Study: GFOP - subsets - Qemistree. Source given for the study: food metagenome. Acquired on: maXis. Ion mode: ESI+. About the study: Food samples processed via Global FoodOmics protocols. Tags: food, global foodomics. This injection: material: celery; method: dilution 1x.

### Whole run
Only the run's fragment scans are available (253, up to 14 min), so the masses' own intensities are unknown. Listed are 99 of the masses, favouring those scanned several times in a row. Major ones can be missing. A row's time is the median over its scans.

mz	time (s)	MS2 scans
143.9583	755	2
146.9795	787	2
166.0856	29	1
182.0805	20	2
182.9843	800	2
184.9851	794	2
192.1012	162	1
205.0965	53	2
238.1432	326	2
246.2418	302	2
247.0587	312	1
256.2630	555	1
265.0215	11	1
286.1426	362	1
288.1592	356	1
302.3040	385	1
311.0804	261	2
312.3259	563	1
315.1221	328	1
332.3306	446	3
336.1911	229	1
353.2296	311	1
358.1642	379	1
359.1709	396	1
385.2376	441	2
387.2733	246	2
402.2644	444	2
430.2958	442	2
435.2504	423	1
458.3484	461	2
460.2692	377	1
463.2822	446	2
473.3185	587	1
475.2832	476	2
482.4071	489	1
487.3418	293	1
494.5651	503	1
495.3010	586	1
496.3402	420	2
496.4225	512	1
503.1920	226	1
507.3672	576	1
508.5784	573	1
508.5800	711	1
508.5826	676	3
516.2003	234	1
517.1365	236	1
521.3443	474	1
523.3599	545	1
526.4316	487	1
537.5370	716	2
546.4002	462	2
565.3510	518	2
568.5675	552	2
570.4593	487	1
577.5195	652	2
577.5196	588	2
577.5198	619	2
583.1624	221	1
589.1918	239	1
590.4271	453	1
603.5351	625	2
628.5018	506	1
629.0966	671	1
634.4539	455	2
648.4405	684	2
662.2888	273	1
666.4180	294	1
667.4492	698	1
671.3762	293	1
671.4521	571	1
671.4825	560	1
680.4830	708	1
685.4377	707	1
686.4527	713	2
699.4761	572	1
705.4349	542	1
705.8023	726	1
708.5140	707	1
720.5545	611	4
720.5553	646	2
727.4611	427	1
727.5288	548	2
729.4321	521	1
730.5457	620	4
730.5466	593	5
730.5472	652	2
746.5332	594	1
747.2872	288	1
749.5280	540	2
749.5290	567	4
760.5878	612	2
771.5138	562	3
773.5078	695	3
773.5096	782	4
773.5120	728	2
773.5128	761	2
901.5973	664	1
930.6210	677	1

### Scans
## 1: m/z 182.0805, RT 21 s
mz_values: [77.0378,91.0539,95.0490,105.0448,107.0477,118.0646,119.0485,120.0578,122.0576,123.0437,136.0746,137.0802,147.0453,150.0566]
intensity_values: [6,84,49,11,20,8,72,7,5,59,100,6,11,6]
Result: Putatively Tyrosine (C9H11NO3, [M+H]+): NC(Cc1ccc(O)cc1)C(=O)O.
Peaks:
77.0378: C6H5+ phenyl
91.0539: C7H7+ benzyl/tropylium
95.0490: C6H7O+ (piece *c1ccc(O)cc1)
107.0477: C7H7O+ hydroxybenzyl
118.0646: C8H8N+
119.0485: C8H7O+
123.0437: C7H7O2+
136.0746: C8H10NO+ tyrosine immonium

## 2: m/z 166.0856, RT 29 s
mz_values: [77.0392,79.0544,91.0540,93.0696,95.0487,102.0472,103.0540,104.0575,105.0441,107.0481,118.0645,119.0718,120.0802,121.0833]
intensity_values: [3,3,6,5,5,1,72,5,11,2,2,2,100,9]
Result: [M+H]+ of Phenylalanine (C9H11NO2); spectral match. NC(Cc1ccccc1)C(=O)O.
Peaks:
79.0544: C6H7+ (piece *c1ccccc1)
91.0540: C7H7+ benzyl/tropylium
93.0696: C7H9+ (piece *Cc1ccccc1)
95.0487: C6H7O+
103.0540: C8H7+
118.0645: C8H8N+
120.0802: C8H10N+ phenylalanine immonium

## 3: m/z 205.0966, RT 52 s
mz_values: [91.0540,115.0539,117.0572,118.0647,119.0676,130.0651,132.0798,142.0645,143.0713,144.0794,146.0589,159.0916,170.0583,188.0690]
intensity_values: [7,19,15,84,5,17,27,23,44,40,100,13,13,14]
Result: Tryptophan, C11H12N2O2, [M+H]+, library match (level 2). SMILES NC(Cc1c[nH]c2ccccc12)C(=O)O. Class: Indoles and derivatives.
Peaks:
91.0540: C7H7+
115.0539: C9H7+
117.0572: C8H7N+•
118.0647: C8H8N+ (piece *c1c[nH]c2ccccc12)
130.0651: C9H8N+ indolylmethyl (quinolinium)
132.0798: C9H10N+ (piece *Cc1c[nH]c2ccccc12)
142.0645: C10H8N+
143.0713: C10H9N+•
144.0794: C10H10N+
146.0589: C9H8NO+
159.0916: C10H11N2+ tryptophan immonium
170.0583: C11H8NO+
188.0690: C11H10NO2+

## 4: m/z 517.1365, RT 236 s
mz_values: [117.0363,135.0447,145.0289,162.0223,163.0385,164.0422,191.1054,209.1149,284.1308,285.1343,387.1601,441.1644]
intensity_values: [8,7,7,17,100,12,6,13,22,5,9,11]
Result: Likely Isochlorogenic acid A, O=C(C=Cc1ccc(O)c(O)c1)OC1CC(O)(C(=O)O)CC(OC(=O)C=Cc2ccc(O)c(O)c2)C1O or a close isomer (C25H24O12, [M+H]+). A better scan would help confirm this.
Possible structures for C25H24O12 [M+H]+ (probability):
Isochlorogenic acid A, O=C(C=Cc1ccc(O)c(O)c1)OC1CC(O)(C(=O)O)CC(OC(=O)C=Cc2ccc(O)c(O)c2)C1O: 34%
3,4-di-O-caffeoylquinic acid, O=C(C=Cc1ccc(O)c(O)c1)OC1CC(O)(C(=O)O)CC(O)C1OC(=O)C=Cc1ccc(O)c(O)c1: 14%
Cynarin, O=C(C=Cc1ccc(O)c(O)c1)OC1CC(OC(=O)C=Cc2ccc(O)c(O)c2)(C(=O)O)CC(O)C1O: 10%
1,4-Dicaffeoylquinic acid, O=C(C=Cc1ccc(O)c(O)c1)OC1C(O)CC(OC(=O)C=Cc2ccc(O)c(O)c2)(C(=O)O)CC1O: 5%
not listed: 37%
Peaks:
163.0385: C9H7O3+
191.1054: C12H15O2+
209.1149: C12H17O3+

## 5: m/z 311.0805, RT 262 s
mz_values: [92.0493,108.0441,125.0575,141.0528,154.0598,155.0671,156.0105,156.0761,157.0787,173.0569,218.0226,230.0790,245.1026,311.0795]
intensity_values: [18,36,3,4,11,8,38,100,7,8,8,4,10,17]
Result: Likely Sulfadimethoxine, COc1cc(NS(=O)(=O)c2ccc(N)cc2)nc(OC)n1 (C12H14N4O4S, [M+H]+). Class: Benzene and substituted derivatives.
Possible structures for C12H14N4O4S [M+H]+ (probability):
Sulfadimethoxine, COc1cc(NS(=O)(=O)c2ccc(N)cc2)nc(OC)n1: 79%
sulphamoprine, COc1cc(OC)nc(NS(=O)(=O)c2ccc(N)cc2)n1: 9%
Sulfadoxine, COc1ncnc(NS(=O)(=O)c2ccc(N)cc2)c1OC: 5%
not listed: 7%
Peaks:
92.0493: C6H6N+ (piece *c1ccc(N)cc1)
108.0441: C6H6NO+
154.0598: C6H8N3O2+ (piece *Nc1cc(OC)nc(OC)n1)
156.0105: C6H6NO2S+ (piece *S(=O)(=O)c1ccc(N)cc1)
156.0761: C6H10N3O2+ (piece *Nc1cc(OC)nc(OC)n1)
218.0226: C6H8N3O4S+ (piece *S(=O)(=O)Nc1cc(OC)nc(OC)n1)
245.1026: C12H13N4O2+
311.0795: precursor

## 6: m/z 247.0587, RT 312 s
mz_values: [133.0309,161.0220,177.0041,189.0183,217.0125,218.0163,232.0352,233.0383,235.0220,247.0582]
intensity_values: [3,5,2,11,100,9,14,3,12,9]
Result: C13H10O5, seen as [M+H]+. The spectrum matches Isopimpinellin, COc1c2ccoc2c(OC)c2oc(=O)ccc12 (MSI level 2). (Phenylpropanoids and polyketides / Coumarins and derivatives).
Peaks:
161.0220: C9H5O3+
232.0352: C12H8O5+•
247.0582: precursor

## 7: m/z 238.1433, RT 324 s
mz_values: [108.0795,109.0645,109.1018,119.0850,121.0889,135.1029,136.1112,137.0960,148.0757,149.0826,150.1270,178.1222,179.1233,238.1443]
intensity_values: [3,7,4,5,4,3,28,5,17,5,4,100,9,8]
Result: Ion C13H20NO3+, likely [M+H]+ of C13H19NO3; structure open.
Peaks:
109.0645: C7H9O+
119.0850: C9H11+
136.1112: C9H14N+
137.0960: C9H13O+
148.0757: C9H10NO+
150.1270: C10H16N+
178.1222: C11H16NO+
238.1443: precursor

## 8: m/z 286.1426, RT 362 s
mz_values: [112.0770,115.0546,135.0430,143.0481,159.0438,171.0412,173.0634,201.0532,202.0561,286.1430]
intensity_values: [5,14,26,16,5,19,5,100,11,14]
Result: Putatively Piperine (C17H19NO3, [M+H]+): C(=O)(C=CC=Cc1ccc2c(c1)OCO2)N1CCCCC1.
Peaks:
115.0546: C9H7+
135.0430: C8H7O2+
143.0481: C10H7O+
159.0438: C10H7O2+
201.0532: C12H9O3+ (piece *C(=O)C=CC=Cc1ccc2c(c1)OCO2)
286.1430: precursor

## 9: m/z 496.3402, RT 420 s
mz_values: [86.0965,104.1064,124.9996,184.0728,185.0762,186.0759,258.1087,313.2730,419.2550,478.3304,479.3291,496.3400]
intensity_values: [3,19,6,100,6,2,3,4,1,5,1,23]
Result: Lipid: LPC 16:0 (C24H50NO7P, [M+H]+).
Peaks:
104.1064: C5H14NO+
124.9996: C2H6O4P+
184.0728: C5H15NO4P+
313.2730: C19H37O3+
496.3400: precursor

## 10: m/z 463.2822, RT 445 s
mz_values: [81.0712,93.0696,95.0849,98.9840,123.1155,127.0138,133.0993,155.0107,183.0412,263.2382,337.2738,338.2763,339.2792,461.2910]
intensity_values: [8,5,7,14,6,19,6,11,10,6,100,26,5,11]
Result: Tentatively CCCCCC=CCC=CCCCCCCCC(=O)OCC(O)COP(=O)(O)OCC or a related isomer (C23H43O7P, [M+H]+). Class: Glycerophospholipids.
Possible structures for C23H43O7P [M+H]+ (probability):
CCCCCC=CCC=CCCCCCCCC(=O)OCC(O)COP(=O)(O)OCC: 41%
CCCCCC=CCC=CCCCCCCCC(=O)OC(CO)COP(=O)(O)OCC (in silico): 5%
not listed: 54%
Peaks:
93.0696: C7H9+
95.0849: C7H11+
98.9840: H4O4P+
123.1155: C9H15+
127.0138: C2H8O4P+
155.0107: C3H8O5P+
183.0412: C5H12O5P+
337.2738: C21H37O3+

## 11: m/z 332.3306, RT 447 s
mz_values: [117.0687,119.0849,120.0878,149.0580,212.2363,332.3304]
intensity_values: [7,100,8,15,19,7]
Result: Likely dodecyl-[(4-ethylphenyl)methyl]-dimethylazanium, CCCCCCCCCCCC[N+](C)(C)Cc1ccc(CC)cc1 or a close isomer (C23H42N, [M]+).
Peaks:
117.0687: C9H9+
119.0849: C9H11+
212.2363: C14H30N+
332.3304: precursor

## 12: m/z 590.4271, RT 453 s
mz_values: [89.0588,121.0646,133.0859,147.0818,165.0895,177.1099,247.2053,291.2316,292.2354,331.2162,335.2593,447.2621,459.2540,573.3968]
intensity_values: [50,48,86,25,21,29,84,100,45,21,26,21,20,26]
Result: Tentatively CCCCCCCCCc1ccc(OCCOCCOCCOCCOCCOCCOCCOCCO)cc1 or a related isomer (C31H56O9, [M+NH4]+). Class: Benzene and substituted derivatives.
Possible structures for C31H56O9 [M+NH4]+ (probability):
CCCCCCC(C)(C)c1ccc(OCCOCCOCCOCCOCCOCCOCCOCCO)cc1: 19%
CCCCCCCCCc1ccc(OCCOCCOCCOCCOCCOCCOCCOCCO)cc1: 19%
not listed: 62%
Peaks:
121.0646: C8H9O+
165.0895: C10H13O2+
247.2053: C17H27O+
291.2316: C19H31O2+
573.3968: C31H57O9+

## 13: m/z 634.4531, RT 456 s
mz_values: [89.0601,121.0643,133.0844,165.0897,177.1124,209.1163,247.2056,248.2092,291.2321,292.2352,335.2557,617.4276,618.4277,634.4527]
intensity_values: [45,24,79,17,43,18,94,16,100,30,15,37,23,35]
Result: Formula C33H60O10, ion [M+NH4]+. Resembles Nonoxynol-9 (CCCCCCCCCc1ccc(OCCOCCOCCOCCOCCOCCOCCOCCOCCO)cc1) but not peak for peak; possibly an isomer.
Peaks:
89.0601: C4H9O2+
121.0643: C8H9O+
133.0844: C6H13O3+
165.0897: C10H13O2+
177.1124: C8H17O4+
209.1163: C12H17O3+
247.2056: C17H27O+
291.2321: C19H31O2+
335.2557: C21H35O3+
634.4527: precursor

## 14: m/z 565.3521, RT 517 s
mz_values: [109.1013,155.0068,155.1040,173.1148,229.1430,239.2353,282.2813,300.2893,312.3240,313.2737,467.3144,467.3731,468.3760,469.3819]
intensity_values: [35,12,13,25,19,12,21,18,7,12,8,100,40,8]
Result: Likely the lipid PA 25:1;O (C28H53O9P, [M+H]+).
Peaks:
109.1013: C8H13+
229.1430: C12H21O4+
239.2353: C16H31O+
313.2737: C19H37O3+
467.3731: C28H51O5+

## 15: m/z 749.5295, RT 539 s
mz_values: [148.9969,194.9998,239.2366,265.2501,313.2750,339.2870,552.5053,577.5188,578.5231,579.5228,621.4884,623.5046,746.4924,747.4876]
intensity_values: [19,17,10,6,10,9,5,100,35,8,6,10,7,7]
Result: Ion C40H78O10P+, likely [M+H]+ of C40H77O10P; structure open. Class: Glycerophospholipids.
Peaks:
239.2366: C16H31O+
265.2501: C18H33O+
339.2870: C21H39O3+
577.5188: C37H69O4+

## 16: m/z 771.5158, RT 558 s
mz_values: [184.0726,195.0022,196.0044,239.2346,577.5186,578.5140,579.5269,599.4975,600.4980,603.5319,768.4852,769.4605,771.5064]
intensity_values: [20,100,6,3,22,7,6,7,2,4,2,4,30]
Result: Ion C40H77NaO10P+, likely [M+Na]+ of C40H77O10P; structure open. Class: Glycerophospholipids.
Peaks:
195.0022: C3H9NaO6P+
577.5186: C37H69O4+
771.5064: precursor

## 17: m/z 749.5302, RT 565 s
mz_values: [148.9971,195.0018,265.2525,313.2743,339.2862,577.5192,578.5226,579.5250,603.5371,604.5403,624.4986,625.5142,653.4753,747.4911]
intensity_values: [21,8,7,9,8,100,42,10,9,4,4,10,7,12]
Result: Comes out with scan 16, and together they fit one molecule, C40H77O10P, as [M+Na]+ there and [M+H]+ here. The ion is then C40H78O10P+.
Peaks:
265.2525: C18H33O+
313.2743: C19H37O3+
339.2862: C21H39O3+
577.5192: C37H69O4+
625.5142: C34H74O7P+
653.4753: C34H70O9P+

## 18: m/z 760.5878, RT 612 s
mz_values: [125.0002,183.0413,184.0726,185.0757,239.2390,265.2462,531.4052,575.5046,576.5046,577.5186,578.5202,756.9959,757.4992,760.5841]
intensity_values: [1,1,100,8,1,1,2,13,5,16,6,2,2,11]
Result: Fragments are those of a phosphatidylcholine. Mass fits PC 34:1, C42H82NO8P, as [M+H]+. Only the total of carbons and double bonds is known.
Peaks:
184.0726: C5H15NO4P+
577.5186: C37H69O4+
760.5841: precursor

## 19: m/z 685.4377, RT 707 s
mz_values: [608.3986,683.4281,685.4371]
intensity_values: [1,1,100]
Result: Likely Tris(2,4-di-tert-butylphenyl)phosphate, CC(C)(C)c1ccc(OP(=O)(Oc2ccc(C(C)(C)C)cc2C(C)(C)C)Oc2ccc(C(C)(C)C)cc2C(C)(C)C)c(C(C)(C)C)c1 (C42H63O4P, [M+Na]+). Class: Organic phosphoric acids and derivatives. This ion alone may not settle the call.
Peaks:
608.3986: C38H57O4P+•
685.4371: precursor

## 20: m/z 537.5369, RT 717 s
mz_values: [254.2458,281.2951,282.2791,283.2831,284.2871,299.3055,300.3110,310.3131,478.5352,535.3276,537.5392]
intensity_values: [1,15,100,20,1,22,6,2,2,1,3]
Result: Tentatively N-[2-(hexadecanoylamino)ethyl]hexadecanamide, CCCCCCCCCCCCCCCC(=O)NCCNC(=O)CCCCCCCCCCCCCCC or a related isomer (C34H68N2O2, [M+H]+). Class: Fatty Acyls.
Peaks:
281.2951: C18H37N2+
282.2791: C18H36NO+
299.3055: C18H39N2O+
537.5392: precursor

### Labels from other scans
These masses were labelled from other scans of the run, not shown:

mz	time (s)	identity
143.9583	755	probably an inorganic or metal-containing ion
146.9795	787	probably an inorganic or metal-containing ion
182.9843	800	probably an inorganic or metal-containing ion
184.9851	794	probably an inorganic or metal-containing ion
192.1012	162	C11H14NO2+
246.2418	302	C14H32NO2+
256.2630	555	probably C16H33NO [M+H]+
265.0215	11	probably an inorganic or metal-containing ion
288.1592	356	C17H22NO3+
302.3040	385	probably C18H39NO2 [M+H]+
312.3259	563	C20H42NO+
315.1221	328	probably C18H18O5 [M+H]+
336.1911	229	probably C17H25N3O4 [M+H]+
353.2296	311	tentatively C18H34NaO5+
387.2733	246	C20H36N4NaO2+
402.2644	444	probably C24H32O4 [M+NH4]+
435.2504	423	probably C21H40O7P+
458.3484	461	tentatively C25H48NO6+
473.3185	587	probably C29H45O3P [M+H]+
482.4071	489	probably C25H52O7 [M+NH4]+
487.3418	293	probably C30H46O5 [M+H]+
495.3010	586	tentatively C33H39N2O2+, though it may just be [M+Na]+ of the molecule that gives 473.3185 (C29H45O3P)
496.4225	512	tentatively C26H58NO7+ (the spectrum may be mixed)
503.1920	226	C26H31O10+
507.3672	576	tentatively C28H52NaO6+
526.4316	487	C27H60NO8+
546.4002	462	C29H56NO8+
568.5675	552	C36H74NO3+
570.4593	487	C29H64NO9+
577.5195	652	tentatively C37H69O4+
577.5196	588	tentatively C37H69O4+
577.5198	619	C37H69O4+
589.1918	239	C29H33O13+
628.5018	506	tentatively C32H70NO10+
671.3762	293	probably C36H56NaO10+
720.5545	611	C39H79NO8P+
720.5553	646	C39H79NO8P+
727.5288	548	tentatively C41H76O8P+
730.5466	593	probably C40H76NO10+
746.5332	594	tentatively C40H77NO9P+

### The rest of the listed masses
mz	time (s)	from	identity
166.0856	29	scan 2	putatively Phenylalanine, C9H11NO2 [M+H]+
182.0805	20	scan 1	putatively Tyrosine, C9H11NO3 [M+H]+
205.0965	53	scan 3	putatively Tryptophan, C11H12N2O2 [M+H]+
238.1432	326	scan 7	probably C13H19NO3 [M+H]+
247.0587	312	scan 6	putatively Isopimpinellin, C13H10O5 [M+H]+
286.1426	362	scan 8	putatively Piperine, C17H19NO3 [M+H]+
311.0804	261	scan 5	likely Sulfadimethoxine, C12H14N4O4S [M+H]+, often an added standard
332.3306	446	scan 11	likely dodecyl-[(4-ethylphenyl)methyl]-dimethylazanium or an isomer, C23H42N [M]+, usually a lab contaminant
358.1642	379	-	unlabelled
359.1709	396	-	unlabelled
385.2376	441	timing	probably [M+H]+ of the molecule that gives 402.2644 (C24H32O4)
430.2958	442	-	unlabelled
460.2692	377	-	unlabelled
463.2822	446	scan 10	tentatively CCCCCC=CCC=CCCCCCCCC(=O)OCC(O)COP(=O)(O)OCC or an isomer, C23H43O7P [M+H]+
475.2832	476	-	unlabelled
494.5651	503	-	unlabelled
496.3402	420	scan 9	LPC 16:0, C24H50NO7P [M+H]+
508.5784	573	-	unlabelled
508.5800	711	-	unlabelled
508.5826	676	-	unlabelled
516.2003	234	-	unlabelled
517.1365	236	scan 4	likely Isochlorogenic acid A or an isomer, C25H24O12 [M+H]+
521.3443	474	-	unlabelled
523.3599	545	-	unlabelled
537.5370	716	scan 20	tentatively N-[2-(hexadecanoylamino)ethyl]hexadecanamide or an isomer, C34H68N2O2 [M+H]+, usually a lab contaminant
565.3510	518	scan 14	likely PA 25:1;O, C28H53O9P [M+H]+
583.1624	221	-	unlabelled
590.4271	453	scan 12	tentatively CCCCCCCCCc1ccc(OCCOCCOCCOCCOCCOCCOCCOCCO)cc1 or an isomer, C31H56O9 [M+NH4]+, usually a lab contaminant
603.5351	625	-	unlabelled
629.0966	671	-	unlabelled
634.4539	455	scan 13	tentatively Nonoxynol-9 or an isomer, C33H60O10 [M+NH4]+, usually a lab contaminant
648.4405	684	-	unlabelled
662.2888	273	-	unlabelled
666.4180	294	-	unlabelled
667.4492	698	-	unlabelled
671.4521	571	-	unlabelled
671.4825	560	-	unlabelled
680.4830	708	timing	probably [M+NH4]+ of the molecule that gives 685.4377 (likely Tris(2,4-di-tert-butylphenyl)phosphate), usually a lab contaminant
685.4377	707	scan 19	likely Tris(2,4-di-tert-butylphenyl)phosphate, C42H63O4P [M+Na]+, usually a lab contaminant
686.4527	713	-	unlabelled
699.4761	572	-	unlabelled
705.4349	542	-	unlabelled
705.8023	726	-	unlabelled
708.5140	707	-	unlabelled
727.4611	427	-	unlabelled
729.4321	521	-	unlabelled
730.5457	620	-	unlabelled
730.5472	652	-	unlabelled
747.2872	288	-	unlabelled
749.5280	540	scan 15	probably C40H77O10P [M+H]+
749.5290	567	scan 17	probably C40H77O10P [M+H]+
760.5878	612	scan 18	PC 34:1, C42H82NO8P [M+H]+
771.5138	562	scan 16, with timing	probably [M+Na]+ of the molecule that gives 749.5290 (C40H77O10P)
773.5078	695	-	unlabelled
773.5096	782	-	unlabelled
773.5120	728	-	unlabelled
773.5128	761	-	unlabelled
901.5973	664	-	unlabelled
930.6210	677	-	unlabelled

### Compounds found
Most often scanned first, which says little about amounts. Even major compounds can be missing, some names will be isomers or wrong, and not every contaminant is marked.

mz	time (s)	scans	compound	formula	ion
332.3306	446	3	likely dodecyl-[(4-ethylphenyl)methyl]-dimethylazanium or an isomer, usually a lab contaminant	C23H42N	[M]+
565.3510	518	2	likely PA 25:1;O	C28H53O9P	[M+H]+
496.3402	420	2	LPC 16:0	C24H50NO7P	[M+H]+
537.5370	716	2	tentatively N-[2-(hexadecanoylamino)ethyl]hexadecanamide or an isomer, usually a lab contaminant	C34H68N2O2	[M+H]+
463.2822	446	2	tentatively CCCCCC=CCC=CCCCCCCCC(=O)OCC(O)COP(=O)(O)OCC or an isomer	C23H43O7P	[M+H]+
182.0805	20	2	putatively Tyrosine	C9H11NO3	[M+H]+
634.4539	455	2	tentatively Nonoxynol-9 or an isomer, usually a lab contaminant	C33H60O10	[M+NH4]+
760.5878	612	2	PC 34:1	C42H82NO8P	[M+H]+
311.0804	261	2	likely Sulfadimethoxine, often an added standard	C12H14N4O4S	[M+H]+
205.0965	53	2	putatively Tryptophan	C11H12N2O2	[M+H]+
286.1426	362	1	putatively Piperine	C17H19NO3	[M+H]+
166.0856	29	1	putatively Phenylalanine	C9H11NO2	[M+H]+
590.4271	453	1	tentatively CCCCCCCCCc1ccc(OCCOCCOCCOCCOCCOCCOCCOCCO)cc1 or an isomer, usually a lab contaminant	C31H56O9	[M+NH4]+
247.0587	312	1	putatively Isopimpinellin	C13H10O5	[M+H]+
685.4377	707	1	likely Tris(2,4-di-tert-butylphenyl)phosphate, usually a lab contaminant	C42H63O4P	[M+Na]+
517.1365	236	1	likely Isochlorogenic acid A or an isomer	C25H24O12	[M+H]+